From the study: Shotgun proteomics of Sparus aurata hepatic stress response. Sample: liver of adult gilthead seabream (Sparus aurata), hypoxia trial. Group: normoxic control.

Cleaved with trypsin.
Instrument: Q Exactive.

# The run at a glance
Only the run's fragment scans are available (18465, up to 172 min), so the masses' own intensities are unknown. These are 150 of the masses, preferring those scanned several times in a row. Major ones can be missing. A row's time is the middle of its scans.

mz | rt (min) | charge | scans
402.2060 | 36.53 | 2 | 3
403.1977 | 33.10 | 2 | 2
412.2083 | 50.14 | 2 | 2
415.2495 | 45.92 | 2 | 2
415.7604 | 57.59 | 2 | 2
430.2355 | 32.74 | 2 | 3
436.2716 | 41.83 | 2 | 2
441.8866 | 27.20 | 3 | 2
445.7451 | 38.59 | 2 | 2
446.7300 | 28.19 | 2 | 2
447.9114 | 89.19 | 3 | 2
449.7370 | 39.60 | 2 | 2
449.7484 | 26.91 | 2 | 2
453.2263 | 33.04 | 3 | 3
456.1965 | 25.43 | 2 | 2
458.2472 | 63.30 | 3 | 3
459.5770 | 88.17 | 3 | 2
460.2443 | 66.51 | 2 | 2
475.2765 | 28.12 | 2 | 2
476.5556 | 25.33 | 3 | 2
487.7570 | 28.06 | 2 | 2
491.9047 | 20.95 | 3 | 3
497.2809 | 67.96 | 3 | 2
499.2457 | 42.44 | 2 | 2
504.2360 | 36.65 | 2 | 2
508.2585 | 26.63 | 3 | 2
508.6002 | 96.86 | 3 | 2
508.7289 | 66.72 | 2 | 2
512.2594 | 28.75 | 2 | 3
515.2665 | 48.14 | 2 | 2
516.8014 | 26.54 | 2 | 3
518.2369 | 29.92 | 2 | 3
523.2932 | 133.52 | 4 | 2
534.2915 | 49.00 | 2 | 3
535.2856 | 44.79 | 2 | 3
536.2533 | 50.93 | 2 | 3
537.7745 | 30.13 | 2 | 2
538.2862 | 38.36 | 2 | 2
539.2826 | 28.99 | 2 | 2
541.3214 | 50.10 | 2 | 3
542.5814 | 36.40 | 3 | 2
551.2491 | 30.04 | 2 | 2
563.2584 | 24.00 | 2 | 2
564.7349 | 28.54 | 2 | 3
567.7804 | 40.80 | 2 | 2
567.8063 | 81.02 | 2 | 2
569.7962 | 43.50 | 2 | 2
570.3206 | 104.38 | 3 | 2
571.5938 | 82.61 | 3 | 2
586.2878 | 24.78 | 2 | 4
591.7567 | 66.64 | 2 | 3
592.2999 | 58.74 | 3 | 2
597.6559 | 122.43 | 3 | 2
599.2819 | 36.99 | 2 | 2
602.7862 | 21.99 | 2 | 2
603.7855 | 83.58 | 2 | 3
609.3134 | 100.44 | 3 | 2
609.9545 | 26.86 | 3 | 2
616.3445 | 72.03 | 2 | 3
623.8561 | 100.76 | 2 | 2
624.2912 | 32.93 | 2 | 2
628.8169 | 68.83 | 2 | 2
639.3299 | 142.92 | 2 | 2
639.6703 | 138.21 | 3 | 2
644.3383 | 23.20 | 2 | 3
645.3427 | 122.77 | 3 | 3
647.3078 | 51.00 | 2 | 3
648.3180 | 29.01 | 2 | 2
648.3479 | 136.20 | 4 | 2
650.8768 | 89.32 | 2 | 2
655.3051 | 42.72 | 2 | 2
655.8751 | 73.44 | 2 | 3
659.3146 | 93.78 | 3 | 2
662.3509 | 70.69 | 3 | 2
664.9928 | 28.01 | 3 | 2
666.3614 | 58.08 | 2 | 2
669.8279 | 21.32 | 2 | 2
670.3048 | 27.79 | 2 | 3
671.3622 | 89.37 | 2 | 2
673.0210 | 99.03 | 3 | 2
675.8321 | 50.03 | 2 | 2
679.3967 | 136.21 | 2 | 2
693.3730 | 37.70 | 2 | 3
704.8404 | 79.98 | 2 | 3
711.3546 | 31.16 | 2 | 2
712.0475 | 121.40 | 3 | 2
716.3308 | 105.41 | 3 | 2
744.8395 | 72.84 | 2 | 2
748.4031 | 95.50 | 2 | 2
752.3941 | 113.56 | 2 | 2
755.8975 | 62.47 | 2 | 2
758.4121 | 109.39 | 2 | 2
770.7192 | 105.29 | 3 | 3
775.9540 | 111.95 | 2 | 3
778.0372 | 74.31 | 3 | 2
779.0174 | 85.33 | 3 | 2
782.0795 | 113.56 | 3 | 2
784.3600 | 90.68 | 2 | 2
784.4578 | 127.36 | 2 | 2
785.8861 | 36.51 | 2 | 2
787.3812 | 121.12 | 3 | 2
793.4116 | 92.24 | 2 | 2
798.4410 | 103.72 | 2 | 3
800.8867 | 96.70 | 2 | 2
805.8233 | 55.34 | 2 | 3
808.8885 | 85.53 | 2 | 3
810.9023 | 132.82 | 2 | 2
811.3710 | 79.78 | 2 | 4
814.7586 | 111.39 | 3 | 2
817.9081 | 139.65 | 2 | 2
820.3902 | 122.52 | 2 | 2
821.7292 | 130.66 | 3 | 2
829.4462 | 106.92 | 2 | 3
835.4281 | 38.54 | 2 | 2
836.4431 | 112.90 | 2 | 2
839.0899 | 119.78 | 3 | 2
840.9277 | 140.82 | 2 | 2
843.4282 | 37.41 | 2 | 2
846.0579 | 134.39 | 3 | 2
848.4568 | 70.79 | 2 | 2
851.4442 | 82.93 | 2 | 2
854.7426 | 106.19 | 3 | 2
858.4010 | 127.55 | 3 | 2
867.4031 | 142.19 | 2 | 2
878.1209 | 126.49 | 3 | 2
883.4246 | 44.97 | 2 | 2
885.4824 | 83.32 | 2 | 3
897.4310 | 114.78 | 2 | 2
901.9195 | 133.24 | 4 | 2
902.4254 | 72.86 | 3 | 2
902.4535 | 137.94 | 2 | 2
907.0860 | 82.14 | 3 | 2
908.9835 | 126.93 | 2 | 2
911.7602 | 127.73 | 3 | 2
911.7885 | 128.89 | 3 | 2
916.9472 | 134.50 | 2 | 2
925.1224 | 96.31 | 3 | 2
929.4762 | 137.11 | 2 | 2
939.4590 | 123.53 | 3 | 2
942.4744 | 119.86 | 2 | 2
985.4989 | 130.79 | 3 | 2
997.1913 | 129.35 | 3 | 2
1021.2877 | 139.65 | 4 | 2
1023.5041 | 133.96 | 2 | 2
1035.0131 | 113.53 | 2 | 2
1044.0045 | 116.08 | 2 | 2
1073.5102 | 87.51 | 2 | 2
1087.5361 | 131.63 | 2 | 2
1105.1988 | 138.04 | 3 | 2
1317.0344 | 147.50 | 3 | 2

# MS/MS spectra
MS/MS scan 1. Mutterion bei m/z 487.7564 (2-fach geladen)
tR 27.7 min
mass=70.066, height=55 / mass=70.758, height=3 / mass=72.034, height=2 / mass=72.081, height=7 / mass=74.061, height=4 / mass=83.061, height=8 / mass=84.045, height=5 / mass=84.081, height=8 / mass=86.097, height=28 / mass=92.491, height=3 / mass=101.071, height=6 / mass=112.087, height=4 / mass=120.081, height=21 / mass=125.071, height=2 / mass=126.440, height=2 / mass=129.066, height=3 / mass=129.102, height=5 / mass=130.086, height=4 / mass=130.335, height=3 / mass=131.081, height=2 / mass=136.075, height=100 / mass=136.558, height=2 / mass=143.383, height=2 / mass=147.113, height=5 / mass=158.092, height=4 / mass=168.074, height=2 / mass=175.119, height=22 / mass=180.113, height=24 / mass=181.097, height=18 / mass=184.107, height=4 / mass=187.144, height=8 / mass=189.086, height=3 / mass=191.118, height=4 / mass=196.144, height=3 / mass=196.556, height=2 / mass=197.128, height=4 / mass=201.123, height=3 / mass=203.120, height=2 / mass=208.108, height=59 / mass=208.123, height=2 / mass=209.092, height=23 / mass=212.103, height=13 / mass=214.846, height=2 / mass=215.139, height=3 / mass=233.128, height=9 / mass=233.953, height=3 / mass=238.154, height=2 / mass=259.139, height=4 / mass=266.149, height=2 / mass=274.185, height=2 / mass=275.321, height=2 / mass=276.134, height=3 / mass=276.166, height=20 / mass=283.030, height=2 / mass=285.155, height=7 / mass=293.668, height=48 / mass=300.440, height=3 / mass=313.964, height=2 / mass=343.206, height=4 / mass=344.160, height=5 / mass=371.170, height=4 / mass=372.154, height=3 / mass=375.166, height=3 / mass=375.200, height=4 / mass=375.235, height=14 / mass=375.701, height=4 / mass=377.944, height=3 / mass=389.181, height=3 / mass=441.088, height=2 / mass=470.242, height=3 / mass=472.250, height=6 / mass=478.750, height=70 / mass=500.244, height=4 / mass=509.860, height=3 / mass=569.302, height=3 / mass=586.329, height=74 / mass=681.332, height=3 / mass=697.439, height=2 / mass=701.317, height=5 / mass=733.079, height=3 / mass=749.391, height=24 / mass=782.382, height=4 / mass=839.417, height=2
ID: QPYPNVTR
Reliability: 0.99
Source protein: Eukaryotic translation elongation factor 1 gamma (EEF1G, A0A671VRJ6)
Labelled peaks: 70.066 is imm P | 72.081 is imm V | 74.061 is imm T | 84.045 is imm Q-NH3 | 101.071 is a1 | 112.087 is imm R-NH3 | 136.075 is imm Y | 158.092 is y1-NH3 | 175.119 is y1 | 184.107 is int(PN-CO) | 201.123 is int(VT) | 208.108 is b2-H2O | 209.092 is b2-NH3 | 212.103 is int(PN) | 259.139 is y2-NH3 | 276.166 is y2 | 285.155 is y5-NH3^2+ | 293.668 is y5^2+ | 371.170 is b3-H2O | 372.154 is b3-NH3 | 375.166 is int(YPN) | 375.200 is y6^2+ | 375.235 is y3 | 389.181 is b3 | 472.250 is y4-NH3 | 478.750 is prec-H2O^2+ | 569.302 is y5-NH3 | 586.329 is y5 | 681.332 is b6-H2O | 749.391 is y6 | 782.382 is b7-H2O

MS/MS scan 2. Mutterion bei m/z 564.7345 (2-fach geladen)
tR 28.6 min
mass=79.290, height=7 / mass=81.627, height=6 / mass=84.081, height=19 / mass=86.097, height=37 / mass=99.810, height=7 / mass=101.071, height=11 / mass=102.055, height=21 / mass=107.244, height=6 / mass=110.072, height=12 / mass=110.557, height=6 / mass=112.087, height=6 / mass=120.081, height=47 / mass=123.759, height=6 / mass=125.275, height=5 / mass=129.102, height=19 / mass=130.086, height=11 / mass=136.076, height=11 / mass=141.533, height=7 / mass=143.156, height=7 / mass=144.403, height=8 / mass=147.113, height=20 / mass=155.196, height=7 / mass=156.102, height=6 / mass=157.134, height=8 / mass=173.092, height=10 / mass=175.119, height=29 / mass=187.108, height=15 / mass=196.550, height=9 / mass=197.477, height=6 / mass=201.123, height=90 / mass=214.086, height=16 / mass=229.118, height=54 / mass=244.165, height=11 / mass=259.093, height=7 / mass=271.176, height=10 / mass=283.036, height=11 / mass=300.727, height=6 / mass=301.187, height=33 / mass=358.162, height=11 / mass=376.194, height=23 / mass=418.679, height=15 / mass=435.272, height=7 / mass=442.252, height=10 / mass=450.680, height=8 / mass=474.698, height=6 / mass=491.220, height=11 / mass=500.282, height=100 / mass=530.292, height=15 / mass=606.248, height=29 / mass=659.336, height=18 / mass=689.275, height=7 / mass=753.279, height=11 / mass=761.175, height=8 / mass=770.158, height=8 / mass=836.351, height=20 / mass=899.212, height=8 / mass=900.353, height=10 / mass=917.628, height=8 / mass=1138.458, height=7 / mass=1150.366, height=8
ID: VEFM(ox)DDSNR
Reliability: 0.99
Source protein: Small ribosomal subunit protein eS28 (RPS28, A0A671TY77)
Labelled peaks: 102.055 is imm E | 112.087 is imm R-NH3 | 120.081 is imm F | 175.119 is y1 | 201.123 is a2 | 229.118 is b2 | 418.679 is y7-CH4SO^2+ | 450.680 is y7^2+ | 491.220 is y4 | 606.248 is y5 | 689.275 is b6-CH4SO | 753.279 is b6 | 836.351 is y7-CH4SO | 900.353 is y7

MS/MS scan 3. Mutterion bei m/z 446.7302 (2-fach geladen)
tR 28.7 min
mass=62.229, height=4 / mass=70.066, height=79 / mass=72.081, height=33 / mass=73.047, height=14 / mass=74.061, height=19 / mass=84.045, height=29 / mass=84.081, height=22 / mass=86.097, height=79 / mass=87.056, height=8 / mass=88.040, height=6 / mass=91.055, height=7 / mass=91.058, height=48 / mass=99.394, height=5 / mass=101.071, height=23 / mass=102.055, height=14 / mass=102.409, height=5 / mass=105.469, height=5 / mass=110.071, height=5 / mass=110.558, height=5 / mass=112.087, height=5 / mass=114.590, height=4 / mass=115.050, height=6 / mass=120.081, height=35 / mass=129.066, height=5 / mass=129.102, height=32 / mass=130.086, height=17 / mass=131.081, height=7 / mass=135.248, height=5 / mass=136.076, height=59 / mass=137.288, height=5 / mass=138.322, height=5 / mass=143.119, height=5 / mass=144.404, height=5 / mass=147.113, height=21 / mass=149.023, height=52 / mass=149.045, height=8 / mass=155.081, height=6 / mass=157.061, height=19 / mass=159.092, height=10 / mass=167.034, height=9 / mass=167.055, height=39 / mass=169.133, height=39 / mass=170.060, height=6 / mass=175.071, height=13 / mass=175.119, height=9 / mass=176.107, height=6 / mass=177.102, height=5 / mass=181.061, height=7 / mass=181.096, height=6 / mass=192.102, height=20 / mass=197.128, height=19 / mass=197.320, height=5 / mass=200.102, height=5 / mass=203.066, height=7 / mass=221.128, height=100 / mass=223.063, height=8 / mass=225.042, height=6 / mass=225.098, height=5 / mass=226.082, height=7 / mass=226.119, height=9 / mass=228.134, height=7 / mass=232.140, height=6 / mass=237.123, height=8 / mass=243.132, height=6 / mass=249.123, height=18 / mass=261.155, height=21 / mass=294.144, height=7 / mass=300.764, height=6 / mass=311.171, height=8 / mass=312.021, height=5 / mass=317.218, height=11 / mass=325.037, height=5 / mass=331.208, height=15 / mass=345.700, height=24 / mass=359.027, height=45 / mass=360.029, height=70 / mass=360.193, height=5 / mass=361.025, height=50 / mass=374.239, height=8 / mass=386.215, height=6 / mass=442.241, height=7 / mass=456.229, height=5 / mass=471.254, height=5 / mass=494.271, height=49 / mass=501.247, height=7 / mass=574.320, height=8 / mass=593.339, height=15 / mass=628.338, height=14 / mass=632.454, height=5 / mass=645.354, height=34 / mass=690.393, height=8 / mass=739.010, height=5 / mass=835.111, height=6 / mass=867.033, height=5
ID: SDPVYVGR
Reliability: 0.99
Source protein: protein-glutamine gamma-glutamyltransferase (tgm2l, A0A671VEC6)
Labelled peaks: 70.066 is imm P | 72.081 is imm V | 88.040 is imm D | 112.087 is imm R-NH3 | 136.076 is imm Y | 175.071 is a2 | 175.119 is y1 | 203.066 is b2 | 232.140 is y2 | 331.208 is y3 | 345.700 is y6^2+ | 360.193 is int(PVY) | 494.271 is y4 | 593.339 is y5 | 690.393 is y6

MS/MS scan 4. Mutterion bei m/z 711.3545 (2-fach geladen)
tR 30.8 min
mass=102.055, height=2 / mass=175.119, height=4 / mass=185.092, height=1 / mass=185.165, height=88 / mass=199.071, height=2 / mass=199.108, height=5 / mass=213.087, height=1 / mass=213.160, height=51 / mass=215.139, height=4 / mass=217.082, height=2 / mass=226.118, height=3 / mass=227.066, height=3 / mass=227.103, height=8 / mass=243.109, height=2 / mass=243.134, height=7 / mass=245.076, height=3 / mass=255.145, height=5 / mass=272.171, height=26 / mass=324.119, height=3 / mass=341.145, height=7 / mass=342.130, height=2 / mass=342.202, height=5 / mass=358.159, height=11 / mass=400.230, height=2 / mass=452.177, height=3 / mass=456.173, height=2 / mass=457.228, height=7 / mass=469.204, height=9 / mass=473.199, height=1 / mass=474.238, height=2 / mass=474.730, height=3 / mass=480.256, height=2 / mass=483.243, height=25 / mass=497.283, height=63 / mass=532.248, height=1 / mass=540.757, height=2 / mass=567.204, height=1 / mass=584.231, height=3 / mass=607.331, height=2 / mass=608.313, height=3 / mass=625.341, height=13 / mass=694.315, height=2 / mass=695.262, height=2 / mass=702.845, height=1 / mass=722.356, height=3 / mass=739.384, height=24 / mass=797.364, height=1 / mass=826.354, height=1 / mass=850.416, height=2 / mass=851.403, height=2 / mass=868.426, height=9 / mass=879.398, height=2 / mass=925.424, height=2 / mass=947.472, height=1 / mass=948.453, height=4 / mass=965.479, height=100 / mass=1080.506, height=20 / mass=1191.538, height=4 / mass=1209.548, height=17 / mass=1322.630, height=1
ID: VLEDPENQPQPR
Reliability: 0.99
Source protein: Methanethiol oxidase (SELENBP1, A0A671U4Y0)
Labelled peaks: 102.055 is imm E | 175.119 is y1 | 185.092 is int(DP-CO) | 185.165 is a2 | 199.108 is int(PE-CO) | 213.087 is int(DP) | 213.160 is b2 | 215.139 is int(LE-CO) | 217.082 is int(ED-CO) | 226.118 is int(QP) | 227.066 is int(ED-H2O) | 227.103 is int(PE) | 243.109 is int(NQ) | 243.134 is int(LE) | 245.076 is int(ED) | 255.145 is y2-NH3 | 272.171 is y2 | 324.119 is int(EDP-H2O) | 341.145 is int(PEN) | 342.130 is int(EDP) | 342.202 is b3 | 358.159 is int(LED) | 400.230 is y3 | 456.173 is int(DPEN) | 457.228 is b4 | 469.204 is int(PENQ) | 474.238 is y8-H2O^2+ | 474.730 is y8-NH3^2+ | 480.256 is y4-NH3 | 483.243 is y8^2+ | 497.283 is y4 | 532.248 is y9-NH3^2+ | 540.757 is y9^2+ | 608.313 is y5-NH3 | 625.341 is y5 | 694.315 is int(PENQPQ) | 702.845 is prec-NH3^2+ | 722.356 is y6-NH3 | 739.384 is y6 | 797.364 is b7 | 850.416 is y7-H2O | 851.403 is y7-NH3 | 868.426 is y7 | 925.424 is b8 | 947.472 is y8-H2O | 948.453 is y8-NH3 | 965.479 is y8 | 1080.506 is y9 | 1191.538 is y10-H2O | 1209.548 is y10 | 1322.630 is y11

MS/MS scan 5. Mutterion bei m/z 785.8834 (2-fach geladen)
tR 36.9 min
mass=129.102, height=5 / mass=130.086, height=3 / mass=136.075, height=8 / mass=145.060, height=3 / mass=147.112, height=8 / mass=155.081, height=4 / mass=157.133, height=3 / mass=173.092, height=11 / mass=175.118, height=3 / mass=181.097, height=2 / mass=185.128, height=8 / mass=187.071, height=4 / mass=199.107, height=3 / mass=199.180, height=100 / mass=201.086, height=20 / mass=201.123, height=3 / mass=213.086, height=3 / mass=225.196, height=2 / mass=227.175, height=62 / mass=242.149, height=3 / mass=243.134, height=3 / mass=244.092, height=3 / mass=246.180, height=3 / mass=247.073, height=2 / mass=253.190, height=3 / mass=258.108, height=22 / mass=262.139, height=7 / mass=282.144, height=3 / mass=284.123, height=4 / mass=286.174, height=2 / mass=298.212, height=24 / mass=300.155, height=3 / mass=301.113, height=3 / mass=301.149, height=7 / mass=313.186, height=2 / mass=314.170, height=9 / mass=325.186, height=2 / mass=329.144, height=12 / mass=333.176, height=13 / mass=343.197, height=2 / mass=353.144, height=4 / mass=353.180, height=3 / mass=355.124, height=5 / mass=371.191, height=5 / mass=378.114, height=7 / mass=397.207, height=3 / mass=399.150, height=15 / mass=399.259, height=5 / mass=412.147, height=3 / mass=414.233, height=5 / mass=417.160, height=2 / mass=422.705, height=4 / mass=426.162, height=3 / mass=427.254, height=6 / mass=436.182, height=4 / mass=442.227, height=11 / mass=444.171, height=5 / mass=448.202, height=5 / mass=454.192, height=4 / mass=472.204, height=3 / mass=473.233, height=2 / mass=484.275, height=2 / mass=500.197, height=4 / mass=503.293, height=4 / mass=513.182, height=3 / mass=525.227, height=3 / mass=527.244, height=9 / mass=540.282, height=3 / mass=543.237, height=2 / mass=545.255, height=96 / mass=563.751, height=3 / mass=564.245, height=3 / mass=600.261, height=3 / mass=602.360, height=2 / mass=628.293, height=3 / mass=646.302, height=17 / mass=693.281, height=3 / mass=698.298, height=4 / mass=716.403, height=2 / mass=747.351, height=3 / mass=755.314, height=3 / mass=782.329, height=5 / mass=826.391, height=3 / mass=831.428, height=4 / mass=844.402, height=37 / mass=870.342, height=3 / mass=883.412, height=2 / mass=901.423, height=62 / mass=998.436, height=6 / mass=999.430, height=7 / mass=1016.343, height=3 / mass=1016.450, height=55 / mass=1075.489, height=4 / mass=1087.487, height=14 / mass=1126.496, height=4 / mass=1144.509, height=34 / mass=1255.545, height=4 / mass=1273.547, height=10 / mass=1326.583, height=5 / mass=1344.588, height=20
ID: IIAEGAN(deam)GPTTPDADK
Reliability: 0.99
Source protein: glutamate dehydrogenase [NAD(P)(+)] (GLUD2, A0A671YX47)
Labelled peaks: 129.102 is y1-H2O | 130.086 is y1-NH3 | 147.112 is y1 | 155.081 is int(GP) | 157.133 is int(IA-CO) | 173.092 is int(AE-CO) | 181.097 is int(PT-H2O) | 185.128 is int(IA) | 187.071 is int(EG) | 199.107 is int(PT) | 199.180 is a2 | 201.086 is int(AE) | 213.086 is int(PD) | 227.175 is b2 | 244.092 is int(GAN(deam)) | 258.108 is int(AEG) | 262.139 is y2 | 282.144 is int(PTT-H2O) | 284.123 is int(PDA) | 298.212 is b3 | 300.155 is int(PTT) | 301.113 is int(GAN(deam)G) | 314.170 is int(IAE) | 329.144 is int(AEGA) | 333.176 is y3 | 371.191 is int(IAEG) | 397.207 is int(PTTP) | 399.150 is int(PDAD) | 399.259 is a4 | 422.705 is y8^2+ | 427.254 is b4 | 448.202 is y4 | 484.275 is b5 | 527.244 is y5-H2O | 545.255 is y5 | 563.751 is y12-H2O^2+ | 564.245 is y12-NH3^2+ | 628.293 is y6-H2O | 646.302 is y6 | 747.351 is y7 | 826.391 is y8-H2O | 844.402 is y8 | 883.412 is y9-H2O | 901.423 is y9 | 998.436 is y10-H2O | 999.430 is y10-NH3 | 1016.450 is y10 | 1087.487 is y11 | 1126.496 is y12-H2O | 1144.509 is y12 | 1255.545 is y13-H2O | 1273.547 is y13 | 1326.583 is y14-H2O | 1344.588 is y14

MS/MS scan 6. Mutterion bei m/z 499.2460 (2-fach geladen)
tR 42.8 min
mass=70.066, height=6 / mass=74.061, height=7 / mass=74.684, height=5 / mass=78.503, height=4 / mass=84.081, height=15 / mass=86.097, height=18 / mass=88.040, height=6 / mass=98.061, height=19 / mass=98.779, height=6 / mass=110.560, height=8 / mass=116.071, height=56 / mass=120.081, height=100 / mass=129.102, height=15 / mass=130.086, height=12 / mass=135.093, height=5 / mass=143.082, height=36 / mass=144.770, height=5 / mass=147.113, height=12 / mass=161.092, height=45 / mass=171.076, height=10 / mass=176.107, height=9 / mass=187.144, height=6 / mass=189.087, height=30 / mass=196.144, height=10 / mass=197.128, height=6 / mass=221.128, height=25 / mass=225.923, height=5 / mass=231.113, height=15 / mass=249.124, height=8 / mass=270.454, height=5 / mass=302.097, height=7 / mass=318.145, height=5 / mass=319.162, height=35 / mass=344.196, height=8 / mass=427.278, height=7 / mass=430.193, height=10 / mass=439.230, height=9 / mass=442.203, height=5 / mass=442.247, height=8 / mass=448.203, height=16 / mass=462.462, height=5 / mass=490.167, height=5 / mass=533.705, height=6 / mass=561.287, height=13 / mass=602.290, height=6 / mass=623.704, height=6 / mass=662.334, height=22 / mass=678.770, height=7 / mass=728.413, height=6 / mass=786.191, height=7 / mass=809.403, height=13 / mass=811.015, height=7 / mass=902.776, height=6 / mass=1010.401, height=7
ID: STFTLEGDK
Reliability: 0.99
Source protein: Cellular retinoic acid-binding protein 1 (FABP7, A0A671TSV1)
Labelled peaks: 74.061 is imm T | 84.081 is imm K-NH3 | 86.097 is imm L/I | 88.040 is imm D | 120.081 is imm F | 129.102 is y1-H2O | 130.086 is y1-NH3 | 147.113 is y1 | 161.092 is a2 | 171.076 is b2-H2O | 189.087 is b2 | 221.128 is int(TF-CO) | 231.113 is int(TF-H2O) | 249.124 is int(TF) | 302.097 is int(EGD) | 318.145 is b3-H2O | 319.162 is y3 | 430.193 is y4-H2O | 448.203 is y4 | 561.287 is y5 | 662.334 is y6 | 809.403 is y7

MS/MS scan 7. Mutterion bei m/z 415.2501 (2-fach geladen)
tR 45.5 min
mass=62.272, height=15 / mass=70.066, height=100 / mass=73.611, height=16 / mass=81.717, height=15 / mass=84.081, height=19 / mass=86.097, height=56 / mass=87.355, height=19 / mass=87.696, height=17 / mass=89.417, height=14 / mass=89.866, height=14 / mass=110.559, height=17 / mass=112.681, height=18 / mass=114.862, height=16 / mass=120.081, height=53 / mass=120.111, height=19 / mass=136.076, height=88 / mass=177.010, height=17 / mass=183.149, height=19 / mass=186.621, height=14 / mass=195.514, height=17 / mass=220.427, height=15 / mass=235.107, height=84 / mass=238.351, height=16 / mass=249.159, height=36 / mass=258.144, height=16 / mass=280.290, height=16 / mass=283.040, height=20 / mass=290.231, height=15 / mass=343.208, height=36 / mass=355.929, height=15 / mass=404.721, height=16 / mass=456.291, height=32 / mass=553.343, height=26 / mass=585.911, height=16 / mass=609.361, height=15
ID: LYPIAPR
Reliability: 0.95
Source protein: Cytochrome P450 3A (LOC115579252, A0A671TVE8)
Labelled peaks: 70.066 is imm P | 86.097 is imm L/I | 136.076 is imm Y | 249.159 is a2 | 343.208 is y3 | 456.291 is y4 | 553.343 is y5

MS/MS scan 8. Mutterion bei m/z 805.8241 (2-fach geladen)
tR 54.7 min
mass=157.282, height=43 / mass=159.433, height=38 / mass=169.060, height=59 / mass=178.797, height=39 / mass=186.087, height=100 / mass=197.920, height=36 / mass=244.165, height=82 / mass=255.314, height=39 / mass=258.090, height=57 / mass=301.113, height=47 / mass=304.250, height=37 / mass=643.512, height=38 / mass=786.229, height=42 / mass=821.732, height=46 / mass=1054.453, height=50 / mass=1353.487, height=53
ID: NADPC(cam)TSSGC(cam)MWPK
Reliability: 0.60
Source protein: Metalloendopeptidase (LOC115586111, A0A671X9Q6), if the peptide is right
Labelled peaks: 169.060 is b2-NH3 | 186.087 is b2 | 244.165 is y2 | 301.113 is b3

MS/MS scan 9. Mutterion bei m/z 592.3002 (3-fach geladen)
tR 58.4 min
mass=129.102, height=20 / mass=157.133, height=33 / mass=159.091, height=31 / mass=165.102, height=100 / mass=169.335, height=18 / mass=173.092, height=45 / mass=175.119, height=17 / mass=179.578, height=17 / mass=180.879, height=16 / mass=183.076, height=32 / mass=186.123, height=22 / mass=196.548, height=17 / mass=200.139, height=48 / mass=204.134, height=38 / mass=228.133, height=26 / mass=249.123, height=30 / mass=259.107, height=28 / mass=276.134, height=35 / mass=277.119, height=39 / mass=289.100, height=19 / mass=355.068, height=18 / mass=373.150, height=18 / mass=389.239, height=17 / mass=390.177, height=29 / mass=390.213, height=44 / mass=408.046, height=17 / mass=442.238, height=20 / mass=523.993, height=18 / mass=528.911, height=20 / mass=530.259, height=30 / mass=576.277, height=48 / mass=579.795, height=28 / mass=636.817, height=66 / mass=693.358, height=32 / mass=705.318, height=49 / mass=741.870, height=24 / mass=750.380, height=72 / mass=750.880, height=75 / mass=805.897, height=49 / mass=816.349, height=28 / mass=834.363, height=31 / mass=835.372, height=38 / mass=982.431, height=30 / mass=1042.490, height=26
ID: FQNINVENIEENRR
Reliability: 0.90
Source protein: Fructose-bisphosphate aldolase B (aldob, P53447)
Labelled peaks: 175.119 is y1 | 259.107 is b2-NH3 | 276.134 is b2 | 373.150 is b3-NH3 | 390.177 is b3 | 530.259 is y8^2+ | 579.795 is y9^2+ | 636.817 is y10^2+ | 693.358 is y11^2+ | 741.870 is y12-NH3^2+ | 750.380 is y12^2+ | 750.880 is y12^2+ 13C | 805.897 is y13-NH3^2+ | 1042.490 is y8-NH3

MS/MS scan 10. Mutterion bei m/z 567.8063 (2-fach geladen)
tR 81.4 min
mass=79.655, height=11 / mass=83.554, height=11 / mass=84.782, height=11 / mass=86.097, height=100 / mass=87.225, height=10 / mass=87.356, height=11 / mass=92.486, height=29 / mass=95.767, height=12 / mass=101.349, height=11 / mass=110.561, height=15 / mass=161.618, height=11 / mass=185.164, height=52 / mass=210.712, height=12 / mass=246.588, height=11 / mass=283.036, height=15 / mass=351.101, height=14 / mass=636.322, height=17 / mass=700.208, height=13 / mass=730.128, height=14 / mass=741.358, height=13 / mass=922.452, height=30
ID: IVNATGFWAR
Reliability: 0.60
Source protein: Dimethylglycine dehydrogenase, mitochondrial (DMGDH, A0A671VKX2), if the peptide is right
Labelled peaks: 86.097 is imm L/I | 185.164 is a2 | 636.322 is y5 | 922.452 is y8

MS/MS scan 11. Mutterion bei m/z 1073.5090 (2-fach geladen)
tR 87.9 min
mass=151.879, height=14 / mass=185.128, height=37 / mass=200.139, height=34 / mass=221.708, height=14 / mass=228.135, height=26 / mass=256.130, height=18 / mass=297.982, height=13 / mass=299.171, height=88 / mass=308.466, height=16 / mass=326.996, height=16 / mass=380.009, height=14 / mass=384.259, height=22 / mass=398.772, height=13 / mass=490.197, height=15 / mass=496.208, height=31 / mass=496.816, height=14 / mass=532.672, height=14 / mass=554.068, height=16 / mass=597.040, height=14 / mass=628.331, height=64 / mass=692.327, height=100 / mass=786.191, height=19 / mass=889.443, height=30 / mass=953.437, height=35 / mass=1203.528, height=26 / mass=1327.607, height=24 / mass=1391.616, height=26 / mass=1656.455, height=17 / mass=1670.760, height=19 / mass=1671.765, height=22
ID: AINISQQSTSYGGFPVDSM(ox)K
Reliability: 0.90
Source protein: Cytoskeletal type II keratin 8 (A0A1S6JYS2)
Labelled peaks: 185.128 is b2 | 200.139 is int(IN-CO) | 228.135 is int(IN) | 299.171 is b3 | 496.208 is y4 | 628.331 is y6-CH4SO | 692.327 is y6 | 889.443 is y9-CH4SO | 953.437 is y9 | 1203.528 is y11 | 1327.607 is y13-CH4SO | 1391.616 is y13 | 1670.760 is y16-CH4SO | 1671.765 is y16-CH4SO 13C

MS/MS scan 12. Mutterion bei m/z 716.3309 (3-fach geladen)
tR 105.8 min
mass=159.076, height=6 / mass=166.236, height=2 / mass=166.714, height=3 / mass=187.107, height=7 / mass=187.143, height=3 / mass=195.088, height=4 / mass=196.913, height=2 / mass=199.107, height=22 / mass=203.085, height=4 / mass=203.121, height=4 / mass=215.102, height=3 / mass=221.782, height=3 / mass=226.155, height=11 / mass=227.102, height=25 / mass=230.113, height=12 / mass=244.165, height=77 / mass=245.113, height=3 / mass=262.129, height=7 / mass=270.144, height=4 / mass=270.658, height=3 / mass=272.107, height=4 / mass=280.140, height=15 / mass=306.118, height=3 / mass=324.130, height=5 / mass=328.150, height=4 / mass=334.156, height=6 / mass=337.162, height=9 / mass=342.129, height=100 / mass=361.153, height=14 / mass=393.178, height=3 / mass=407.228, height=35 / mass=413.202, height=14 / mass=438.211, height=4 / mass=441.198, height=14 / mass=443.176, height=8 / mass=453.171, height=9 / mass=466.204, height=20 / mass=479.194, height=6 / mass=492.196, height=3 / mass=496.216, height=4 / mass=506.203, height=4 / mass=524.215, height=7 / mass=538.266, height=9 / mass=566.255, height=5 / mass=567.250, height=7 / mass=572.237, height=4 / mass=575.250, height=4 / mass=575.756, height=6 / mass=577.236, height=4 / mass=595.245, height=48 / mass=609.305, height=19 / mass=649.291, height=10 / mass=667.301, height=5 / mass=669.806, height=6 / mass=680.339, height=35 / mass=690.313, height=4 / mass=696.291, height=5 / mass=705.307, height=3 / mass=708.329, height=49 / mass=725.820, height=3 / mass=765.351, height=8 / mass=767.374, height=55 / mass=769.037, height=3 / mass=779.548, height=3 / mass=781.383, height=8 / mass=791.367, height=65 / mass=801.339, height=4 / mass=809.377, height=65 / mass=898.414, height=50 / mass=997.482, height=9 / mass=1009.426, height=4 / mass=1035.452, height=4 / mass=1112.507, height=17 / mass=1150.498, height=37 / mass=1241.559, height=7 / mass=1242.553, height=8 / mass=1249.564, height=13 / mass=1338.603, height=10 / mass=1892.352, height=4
ID: AAHGEEITPEDVMSAAMYPK
Reliability: 0.99
Source protein: Pyruvate carboxylase (PC, A0A671YZ76)
Labelled peaks: 159.076 is int(SA) | 187.107 is int(DV-CO) | 195.088 is int(HG) | 199.107 is int(TP) | 203.085 is int(AM) | 215.102 is int(DV) | 226.155 is y2-H2O | 227.102 is int(PE) | 230.113 is int(SAA) | 244.165 is y2 | 262.129 is b3-H2O | 280.140 is b3 | 306.118 is int(HGE-H2O) | 324.130 is int(HGE) | 328.150 is int(TPE) | 337.162 is b4 | 342.129 is int(PED) | 361.153 is int(MSAA) | 407.228 is y3 | 438.211 is a5 | 441.198 is y8-NH3^2+ | 443.176 is int(TPED) | 453.171 is int(HGEE) | 466.204 is b5 | 538.266 is y4 | 567.250 is a6 | 572.237 is int(PEDVM) | 575.756 is b11^2+ | 577.236 is b6-H2O | 595.245 is b6 | 609.305 is y5 | 669.806 is y12^2+ | 680.339 is y6 | 690.313 is b7-H2O | 708.329 is b7 | 767.374 is y7 | 781.383 is a8 | 791.367 is b8-H2O | 809.377 is b8 | 898.414 is y8 | 997.482 is y9 | 1112.507 is y10 | 1150.498 is b11 | 1241.559 is y11 | 1242.553 is y11 13C | 1249.564 is b12 | 1338.603 is y12

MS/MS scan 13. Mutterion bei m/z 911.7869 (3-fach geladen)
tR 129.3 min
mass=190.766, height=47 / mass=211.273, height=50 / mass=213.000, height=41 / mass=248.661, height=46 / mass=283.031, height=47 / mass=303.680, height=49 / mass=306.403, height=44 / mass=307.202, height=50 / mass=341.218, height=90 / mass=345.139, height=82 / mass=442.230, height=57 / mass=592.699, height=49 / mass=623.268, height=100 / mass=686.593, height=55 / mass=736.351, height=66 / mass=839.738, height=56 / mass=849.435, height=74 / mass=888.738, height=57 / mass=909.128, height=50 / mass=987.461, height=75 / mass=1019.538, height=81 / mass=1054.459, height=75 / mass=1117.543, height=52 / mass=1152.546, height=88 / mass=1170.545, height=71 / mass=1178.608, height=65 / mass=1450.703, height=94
ID: PHGTVTAANSSFLTDGASAVLIMSEEK
Reliability: 0.60
Source protein: Trifunctional enzyme subunit beta, mitochondrial (HADHB, A0A671VLM2), if the peptide is right
Labelled peaks: 345.139 is int(TDGA) | 623.268 is y5 | 736.351 is y6 | 1019.538 is y9 | 1152.546 is b12-H2O | 1170.545 is b12 | 1450.703 is y14

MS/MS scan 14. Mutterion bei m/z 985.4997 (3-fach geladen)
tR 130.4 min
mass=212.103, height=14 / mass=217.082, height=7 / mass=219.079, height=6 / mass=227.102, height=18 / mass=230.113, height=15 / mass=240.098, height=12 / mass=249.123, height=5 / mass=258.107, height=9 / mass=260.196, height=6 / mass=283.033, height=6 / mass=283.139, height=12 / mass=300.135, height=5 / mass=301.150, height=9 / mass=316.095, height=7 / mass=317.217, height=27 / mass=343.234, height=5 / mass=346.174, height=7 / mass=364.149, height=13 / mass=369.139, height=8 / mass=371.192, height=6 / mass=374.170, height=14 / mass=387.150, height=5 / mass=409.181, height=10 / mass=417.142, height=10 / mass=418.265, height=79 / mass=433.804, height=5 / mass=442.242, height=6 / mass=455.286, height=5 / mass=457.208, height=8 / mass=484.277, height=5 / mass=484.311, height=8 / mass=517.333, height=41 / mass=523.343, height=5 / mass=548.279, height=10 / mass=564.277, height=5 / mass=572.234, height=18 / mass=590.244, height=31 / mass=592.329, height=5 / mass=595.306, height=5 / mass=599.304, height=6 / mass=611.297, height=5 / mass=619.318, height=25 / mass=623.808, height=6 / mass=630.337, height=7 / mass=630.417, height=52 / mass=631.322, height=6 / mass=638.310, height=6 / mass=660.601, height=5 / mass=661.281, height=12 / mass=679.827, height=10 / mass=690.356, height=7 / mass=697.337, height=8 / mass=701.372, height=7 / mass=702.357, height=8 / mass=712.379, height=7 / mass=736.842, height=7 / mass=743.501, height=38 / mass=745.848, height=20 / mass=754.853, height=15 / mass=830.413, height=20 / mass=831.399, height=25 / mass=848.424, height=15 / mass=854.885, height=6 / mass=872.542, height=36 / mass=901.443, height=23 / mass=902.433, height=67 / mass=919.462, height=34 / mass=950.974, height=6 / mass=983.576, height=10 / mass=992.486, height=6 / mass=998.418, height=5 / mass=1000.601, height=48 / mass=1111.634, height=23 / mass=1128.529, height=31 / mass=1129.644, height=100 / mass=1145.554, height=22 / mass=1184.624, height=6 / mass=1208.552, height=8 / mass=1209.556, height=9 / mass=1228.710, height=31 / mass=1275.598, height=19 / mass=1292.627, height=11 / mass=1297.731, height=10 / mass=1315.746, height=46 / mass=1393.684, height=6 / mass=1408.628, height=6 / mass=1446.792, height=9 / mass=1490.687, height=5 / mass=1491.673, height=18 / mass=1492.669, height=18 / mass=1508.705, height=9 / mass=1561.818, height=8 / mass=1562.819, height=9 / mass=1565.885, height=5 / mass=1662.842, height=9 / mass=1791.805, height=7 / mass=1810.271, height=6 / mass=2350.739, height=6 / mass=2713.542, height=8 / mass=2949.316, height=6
ID: QTAPIHAEAPEFTDMSVEQEILVTGIK
Reliability: 0.99
Source protein: ATP synthase subunit beta (ATP5F1B, A0A671YXY2)
Labelled peaks: 212.103 is b2-H2O | 217.082 is int(TD) | 219.079 is int(MS) | 227.102 is int(PE) | 230.113 is b2 | 240.098 is int(EQ-H2O) | 249.123 is int(FT) | 258.107 is int(EQ) | 260.196 is y2 | 283.139 is b3-H2O | 301.150 is b3 | 317.217 is y3 | 364.149 is int(FTD) | 369.139 is int(EQE-H2O) | 371.192 is int(QEI) | 374.170 is int(PEF) | 387.150 is int(EQE) | 409.181 is int(HAEA) | 418.265 is y4 | 455.286 is int(EILV) | 484.277 is int(QEIL) | 517.333 is y5 | 548.279 is int(PIHAE) | 564.277 is b11-H2O^2+ | 590.244 is int(PEFTD) | 619.318 is int(PIHAEA) | 630.337 is b6-H2O | 630.417 is y6 | 631.322 is b6-NH3 | 697.337 is b13^2+ | 701.372 is b7-H2O | 702.357 is b7-NH3 | 743.501 is y7 | 745.848 is b14-H2O^2+ | 754.853 is b14^2+ | 830.413 is b8-H2O | 831.399 is b8-NH3 | 848.424 is b8 | 854.885 is b16-H2O^2+ | 872.542 is y8 | 901.443 is b9-H2O | 902.433 is b9-NH3 | 919.462 is b9 | 983.576 is y9-NH3 | 1000.601 is y9 | 1111.634 is y10-H2O | 1128.529 is b11-NH3 | 1129.644 is y10 | 1145.554 is b11 | 1228.710 is y11 | 1275.598 is b12-NH3 | 1292.627 is b12 | 1297.731 is y12-H2O | 1315.746 is y12 | 1393.684 is b13 | 1446.792 is y13 | 1490.687 is b14-H2O | 1491.673 is b14-NH3 | 1492.669 is b14-NH3 13C | 1508.705 is b14 | 1561.818 is y14 | 1562.819 is y14 13C

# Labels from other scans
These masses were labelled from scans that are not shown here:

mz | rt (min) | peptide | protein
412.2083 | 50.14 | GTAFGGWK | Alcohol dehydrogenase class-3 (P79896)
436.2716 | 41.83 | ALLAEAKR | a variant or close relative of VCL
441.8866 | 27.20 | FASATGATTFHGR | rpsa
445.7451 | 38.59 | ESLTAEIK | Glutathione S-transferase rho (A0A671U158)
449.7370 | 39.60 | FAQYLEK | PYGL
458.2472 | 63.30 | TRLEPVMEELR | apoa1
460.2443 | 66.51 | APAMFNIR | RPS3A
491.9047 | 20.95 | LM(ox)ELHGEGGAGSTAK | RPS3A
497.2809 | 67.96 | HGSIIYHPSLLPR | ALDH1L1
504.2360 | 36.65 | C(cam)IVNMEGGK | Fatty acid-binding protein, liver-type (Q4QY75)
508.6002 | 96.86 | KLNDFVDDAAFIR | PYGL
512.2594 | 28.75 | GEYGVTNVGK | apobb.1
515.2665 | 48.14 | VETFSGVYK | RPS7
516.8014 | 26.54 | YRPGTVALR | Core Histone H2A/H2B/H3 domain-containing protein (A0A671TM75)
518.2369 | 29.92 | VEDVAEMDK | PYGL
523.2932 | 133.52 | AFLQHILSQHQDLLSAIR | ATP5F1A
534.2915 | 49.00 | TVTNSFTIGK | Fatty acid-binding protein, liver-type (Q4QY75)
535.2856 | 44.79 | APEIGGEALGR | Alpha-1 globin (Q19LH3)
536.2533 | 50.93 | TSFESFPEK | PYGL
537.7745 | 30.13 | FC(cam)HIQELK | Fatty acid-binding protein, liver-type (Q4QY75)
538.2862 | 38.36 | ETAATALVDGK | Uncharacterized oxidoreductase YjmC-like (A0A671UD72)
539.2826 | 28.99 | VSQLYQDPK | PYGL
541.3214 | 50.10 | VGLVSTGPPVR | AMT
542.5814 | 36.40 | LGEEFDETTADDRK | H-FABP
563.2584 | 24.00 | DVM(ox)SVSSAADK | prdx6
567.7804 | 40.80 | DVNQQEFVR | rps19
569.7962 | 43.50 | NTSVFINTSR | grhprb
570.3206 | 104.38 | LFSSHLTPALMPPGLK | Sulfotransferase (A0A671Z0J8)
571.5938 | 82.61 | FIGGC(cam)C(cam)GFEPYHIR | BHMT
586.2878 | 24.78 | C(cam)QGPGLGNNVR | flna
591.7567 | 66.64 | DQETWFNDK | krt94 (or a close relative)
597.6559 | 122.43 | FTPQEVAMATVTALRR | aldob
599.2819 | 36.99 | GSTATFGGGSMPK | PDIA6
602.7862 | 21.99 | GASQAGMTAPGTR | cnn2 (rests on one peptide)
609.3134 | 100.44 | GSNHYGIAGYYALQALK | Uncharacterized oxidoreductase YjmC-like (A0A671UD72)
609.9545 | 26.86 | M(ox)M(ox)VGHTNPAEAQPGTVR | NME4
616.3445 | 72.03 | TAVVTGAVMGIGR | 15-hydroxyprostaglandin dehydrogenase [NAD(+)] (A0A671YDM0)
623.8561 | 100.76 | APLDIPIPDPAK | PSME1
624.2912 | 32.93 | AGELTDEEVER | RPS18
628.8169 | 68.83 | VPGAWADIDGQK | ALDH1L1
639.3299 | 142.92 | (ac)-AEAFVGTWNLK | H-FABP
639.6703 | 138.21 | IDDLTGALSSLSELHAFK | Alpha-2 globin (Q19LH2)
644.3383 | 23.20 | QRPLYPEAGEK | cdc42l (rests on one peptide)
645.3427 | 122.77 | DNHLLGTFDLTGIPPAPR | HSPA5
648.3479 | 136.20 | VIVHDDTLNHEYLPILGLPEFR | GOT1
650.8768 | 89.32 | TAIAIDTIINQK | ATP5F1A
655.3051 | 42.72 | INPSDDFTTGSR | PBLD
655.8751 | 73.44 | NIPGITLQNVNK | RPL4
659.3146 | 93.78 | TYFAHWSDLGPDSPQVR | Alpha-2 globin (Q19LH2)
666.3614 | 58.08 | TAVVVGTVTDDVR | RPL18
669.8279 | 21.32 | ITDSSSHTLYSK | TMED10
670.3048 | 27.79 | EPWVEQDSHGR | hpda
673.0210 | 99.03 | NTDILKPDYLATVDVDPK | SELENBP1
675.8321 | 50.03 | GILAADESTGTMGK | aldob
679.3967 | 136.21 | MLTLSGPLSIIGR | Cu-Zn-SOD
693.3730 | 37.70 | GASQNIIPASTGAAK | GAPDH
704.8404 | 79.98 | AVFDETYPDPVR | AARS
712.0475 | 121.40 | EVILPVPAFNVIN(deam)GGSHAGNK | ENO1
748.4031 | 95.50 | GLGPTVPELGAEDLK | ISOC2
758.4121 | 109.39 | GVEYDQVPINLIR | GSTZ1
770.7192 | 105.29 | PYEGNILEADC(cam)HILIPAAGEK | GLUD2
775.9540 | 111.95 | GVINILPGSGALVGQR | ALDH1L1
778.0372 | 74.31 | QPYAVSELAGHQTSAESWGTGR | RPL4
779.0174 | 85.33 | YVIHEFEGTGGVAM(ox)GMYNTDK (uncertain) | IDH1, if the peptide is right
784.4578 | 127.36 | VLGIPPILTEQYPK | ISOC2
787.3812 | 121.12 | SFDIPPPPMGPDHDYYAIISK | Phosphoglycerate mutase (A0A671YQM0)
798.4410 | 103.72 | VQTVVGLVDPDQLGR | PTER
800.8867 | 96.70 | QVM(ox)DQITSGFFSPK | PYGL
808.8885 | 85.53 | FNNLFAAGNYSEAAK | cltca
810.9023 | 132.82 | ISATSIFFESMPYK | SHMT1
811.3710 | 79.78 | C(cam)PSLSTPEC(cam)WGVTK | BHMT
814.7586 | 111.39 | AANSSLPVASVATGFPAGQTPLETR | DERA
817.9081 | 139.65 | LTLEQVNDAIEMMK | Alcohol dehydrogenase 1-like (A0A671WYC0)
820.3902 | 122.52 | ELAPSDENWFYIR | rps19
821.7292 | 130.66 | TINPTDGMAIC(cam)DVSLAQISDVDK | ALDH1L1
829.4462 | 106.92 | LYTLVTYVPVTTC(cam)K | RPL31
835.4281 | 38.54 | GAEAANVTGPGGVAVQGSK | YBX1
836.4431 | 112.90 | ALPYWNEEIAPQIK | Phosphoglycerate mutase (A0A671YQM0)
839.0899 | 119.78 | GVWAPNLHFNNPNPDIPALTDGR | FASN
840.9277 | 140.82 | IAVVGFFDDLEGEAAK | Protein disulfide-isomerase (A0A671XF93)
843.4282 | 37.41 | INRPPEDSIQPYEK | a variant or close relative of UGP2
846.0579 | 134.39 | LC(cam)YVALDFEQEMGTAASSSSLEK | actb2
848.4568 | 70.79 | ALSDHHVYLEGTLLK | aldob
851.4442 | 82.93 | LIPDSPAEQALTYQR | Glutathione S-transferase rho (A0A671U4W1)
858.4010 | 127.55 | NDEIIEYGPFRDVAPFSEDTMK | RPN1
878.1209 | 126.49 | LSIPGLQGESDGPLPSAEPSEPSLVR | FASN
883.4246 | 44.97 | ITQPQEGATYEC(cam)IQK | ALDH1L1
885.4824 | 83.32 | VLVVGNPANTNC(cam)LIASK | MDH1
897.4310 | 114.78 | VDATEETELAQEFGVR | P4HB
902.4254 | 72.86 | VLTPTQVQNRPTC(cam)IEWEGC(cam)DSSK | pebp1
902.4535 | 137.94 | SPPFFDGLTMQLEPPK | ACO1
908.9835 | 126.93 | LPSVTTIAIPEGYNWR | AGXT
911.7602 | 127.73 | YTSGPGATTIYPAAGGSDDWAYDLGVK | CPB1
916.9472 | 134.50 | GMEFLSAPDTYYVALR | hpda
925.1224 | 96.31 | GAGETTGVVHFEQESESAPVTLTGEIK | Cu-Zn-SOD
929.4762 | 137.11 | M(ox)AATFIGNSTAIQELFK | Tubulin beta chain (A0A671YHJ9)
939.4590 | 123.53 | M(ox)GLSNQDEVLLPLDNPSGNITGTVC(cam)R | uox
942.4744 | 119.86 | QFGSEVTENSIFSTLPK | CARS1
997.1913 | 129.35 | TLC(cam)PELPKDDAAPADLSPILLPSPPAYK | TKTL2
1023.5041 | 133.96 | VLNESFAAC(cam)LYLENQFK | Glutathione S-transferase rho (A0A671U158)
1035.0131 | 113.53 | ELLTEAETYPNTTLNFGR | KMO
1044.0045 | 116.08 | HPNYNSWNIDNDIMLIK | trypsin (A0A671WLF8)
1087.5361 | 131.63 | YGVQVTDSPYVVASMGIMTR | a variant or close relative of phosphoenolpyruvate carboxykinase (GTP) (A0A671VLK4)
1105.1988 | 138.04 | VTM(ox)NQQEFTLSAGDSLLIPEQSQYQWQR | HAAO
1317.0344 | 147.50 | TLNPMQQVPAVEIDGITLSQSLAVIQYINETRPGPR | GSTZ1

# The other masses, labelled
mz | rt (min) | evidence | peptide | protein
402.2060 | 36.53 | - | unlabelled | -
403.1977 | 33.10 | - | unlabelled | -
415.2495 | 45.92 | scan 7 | LYPIAPR | Cytochrome P450 3A (A0A671TVE8)
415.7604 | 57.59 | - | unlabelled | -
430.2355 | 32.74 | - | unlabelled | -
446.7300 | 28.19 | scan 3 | SDPVYVGR | tgm2l
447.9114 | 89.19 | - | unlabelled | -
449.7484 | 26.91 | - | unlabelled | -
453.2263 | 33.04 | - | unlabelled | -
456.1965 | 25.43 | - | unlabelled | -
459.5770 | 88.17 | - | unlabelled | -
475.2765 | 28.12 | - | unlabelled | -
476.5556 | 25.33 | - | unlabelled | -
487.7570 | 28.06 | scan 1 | QPYPNVTR | EEF1G
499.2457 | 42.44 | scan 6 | STFTLEGDK | FABP7
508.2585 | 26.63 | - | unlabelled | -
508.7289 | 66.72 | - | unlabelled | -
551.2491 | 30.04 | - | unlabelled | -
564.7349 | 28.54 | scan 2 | VEFM(ox)DDSNR | RPS28
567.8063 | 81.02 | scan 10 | IVNATGFWAR (uncertain) | DMGDH, if the peptide is right
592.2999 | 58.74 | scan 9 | FQNINVENIEENRR | aldob
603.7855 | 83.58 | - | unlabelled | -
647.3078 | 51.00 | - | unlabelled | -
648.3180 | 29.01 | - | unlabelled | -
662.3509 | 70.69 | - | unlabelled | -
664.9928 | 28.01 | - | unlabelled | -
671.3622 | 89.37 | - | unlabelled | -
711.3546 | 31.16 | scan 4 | VLEDPENQPQPR | SELENBP1
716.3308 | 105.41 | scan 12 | AAHGEEITPEDVMSAAMYPK | Pyruvate carboxylase (A0A671YZ76)
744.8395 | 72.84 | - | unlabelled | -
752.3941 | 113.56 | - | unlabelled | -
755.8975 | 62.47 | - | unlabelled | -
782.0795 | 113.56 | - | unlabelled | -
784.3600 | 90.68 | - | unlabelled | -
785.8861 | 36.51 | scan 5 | IIAEGAN(deam)GPTTPDADK | GLUD2
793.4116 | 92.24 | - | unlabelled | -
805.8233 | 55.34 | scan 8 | NADPC(cam)TSSGC(cam)MWPK (uncertain) | Metalloendopeptidase (A0A671X9Q6), if the peptide is right
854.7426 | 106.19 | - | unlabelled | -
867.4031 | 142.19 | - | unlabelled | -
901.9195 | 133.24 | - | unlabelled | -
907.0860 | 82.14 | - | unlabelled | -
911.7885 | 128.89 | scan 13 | PHGTVTAANSSFLTDGASAVLIMSEEK (uncertain) | HADHB, if the peptide is right
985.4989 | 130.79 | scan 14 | QTAPIHAEAPEFTDMSVEQEILVTGIK | ATP5F1B
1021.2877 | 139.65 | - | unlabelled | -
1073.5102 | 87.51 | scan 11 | AINISQQSTSYGGFPVDSM(ox)K | Cytoskeletal type II keratin 8 (A0A1S6JYS2)

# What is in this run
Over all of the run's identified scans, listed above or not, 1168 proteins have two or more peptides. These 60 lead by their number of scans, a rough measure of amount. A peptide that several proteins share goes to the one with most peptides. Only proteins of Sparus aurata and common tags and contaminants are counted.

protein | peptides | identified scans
Fatty acid-binding protein, liver-type (Q4QY75) | 12 | 116
Ba1 globin, like (HBE1, A0A671UR14) | 16 | 112
Actin gamma 1 (actb2, A0A671WC55) | 23 | 107
Alpha-1,4 glucan phosphorylase (PYGL, A0A671WEA0) | 46 | 101
Fructose-bisphosphate aldolase B (aldob, P53447) | 30 | 99
Elongation factor 1-alpha (LOC115578802, A0A671YVJ2) | 18 | 76
Betaine homocysteine methyltransferase (BHMT, Q1KMD2) | 24 | 75
Cytoskeletal type II keratin 8 (A0A1S6JYS2) | 37 | 73
Pyruvate carboxylase (PC, A0A671YZ76) | 41 | 69
Myosin-9 (MYH9, A0A671YF98) | 53 | 63
phosphoenolpyruvate carboxykinase (GTP) (LOC115570473, A0A671VLK4) | 31 | 63
Fatty acid synthase (FASN, A0A671VHI6) | 47 | 60
Aldehyde dehydrogenase 1 family member L1 (ALDH1L1, A0A671UEE5) | 39 | 59
Uncharacterized oxidoreductase YjmC-like (LOC115587339, A0A671UD72) | 16 | 59
Methanethiol oxidase (SELENBP1, A0A671U4Y0) | 24 | 57
ATP synthase subunit beta (ATP5F1B, A0A671YXY2) | 23 | 56
Ribosome binding protein 1a (RRBP1, A0A671YV38) | 36 | 51
trypsin (LOC115566653, A0A671WLF8) | 14 | 51
Isocitrate dehydrogenase [NADP] (IDH1, A0A671YFF8) | 21 | 50
Complement C3-like (LOC115582874, A0A671YQN5) | 40 | 49
Protein disulfide-isomerase (P4HB, A0A671TLY7) | 26 | 48
Endoplasmic reticulum chaperone BIP (HSPA5, A0A671V0X6) | 24 | 46
glutathione transferase (gstt1a, A0A671X715) | 13 | 46
Spectrin alpha chain, non-erythrocytic 1 (SPTAN1, A0A671Y1M2) | 41 | 45
Glutathione S-transferase rho (LOC115579343, A0A671U158) | 19 | 45
Apolipoprotein A-I (apoa1, O42175) | 18 | 45
Alpha-2 globin (Q19LH2) | 7 | 44
ATP synthase subunit alpha (ATP5F1A, A0A671TQ15) | 23 | 43
Alpha-1 globin (LOC115576217, Q19LH3) | 10 | 43
IQ motif containing GTPase activating protein 2 (IQGAP2, A0A671TM12) | 34 | 42
adenosylhomocysteinase (AHCY, A0A671UQ44) | 17 | 42
Keratin 18a, tandem duplicate 1 (LOC115585319, A0A671U6B7) | 29 | 41
UTP--glucose-1-phosphate uridylyltransferase (UGP2, A0A671WT44) | 20 | 41
4-hydroxyphenylpyruvate dioxygenase (hpda, A0A671TRB6) | 18 | 41
Cellular retinoic acid-binding protein 1 (H-FABP, M9P0N9) | 11 | 41
Clathrin heavy chain (cltca, A0A671V0B5) | 32 | 40
Protein disulfide-isomerase (PDIA3, A0A671XUZ4) | 25 | 40
aldehyde dehydrogenase (NAD(+)) (ALDH2, A0A671XID6) | 24 | 40
Phosphoglucomutase 1 (efcab7, A0A671W698) | 23 | 40
Keratin 15 (krt94, A0A671TYG4) | 21 | 40
Endoplasmin (HSP90B1, A0A671XH81) | 28 | 39
Soluble scavenger receptor cysteine-rich domain-containing protein SSC5D (LOC115573554, A0A671VY82) | 33 | 38
Elongation factor 2 (EEF2, A0A671UK57) | 27 | 38
Tubulin beta chain (A0A671YHJ9) | 17 | 38
Glyceraldehyde-3-phosphate dehydrogenase (GAPDH, A0A671WIK2) | 16 | 38
Cytoplasmic aconitate hydratase (ACO1, A0A671UBD4) | 28 | 37
Serine hydroxymethyltransferase (SHMT1, A0A671WIA5) | 22 | 37
Formimidoyltransferase-cyclodeaminase (FTCD, A0A671YZ77) | 20 | 37
3-hydroxyanthranilate 3,4-dioxygenase (HAAO, A0A671V7P0) | 13 | 37
Bifunctional purine biosynthesis protein ATIC (ATIC, A0A671WYC6) | 24 | 36
Phenylalanine-4-hydroxylase (PAH, A0A671WT04) | 24 | 36
Talin 1 (TLN1, A0A671YDV1) | 32 | 34
Cellular retinoic acid-binding protein 1 (FABP7, A0A671TSV1) | 9 | 34
Serine hydroxymethyltransferase (SHMT2, A0A671VP96) | 24 | 33
Transketolase (TKTL2, A0A671UQV0) | 24 | 33
Serotransferrin (Tf, F2YLA1) | 23 | 33
Staphylococcal nuclease domain-containing protein (SND1, A0A671Z3A8) | 22 | 33
Protein disulfide-isomerase (LOC115582785, A0A671XF93) | 22 | 33
1,4-alpha-glucan branching enzyme (GBE1, A0A671V463) | 19 | 33
Alcohol dehydrogenase 1-like (LOC115566408, A0A671WYC0) | 19 | 33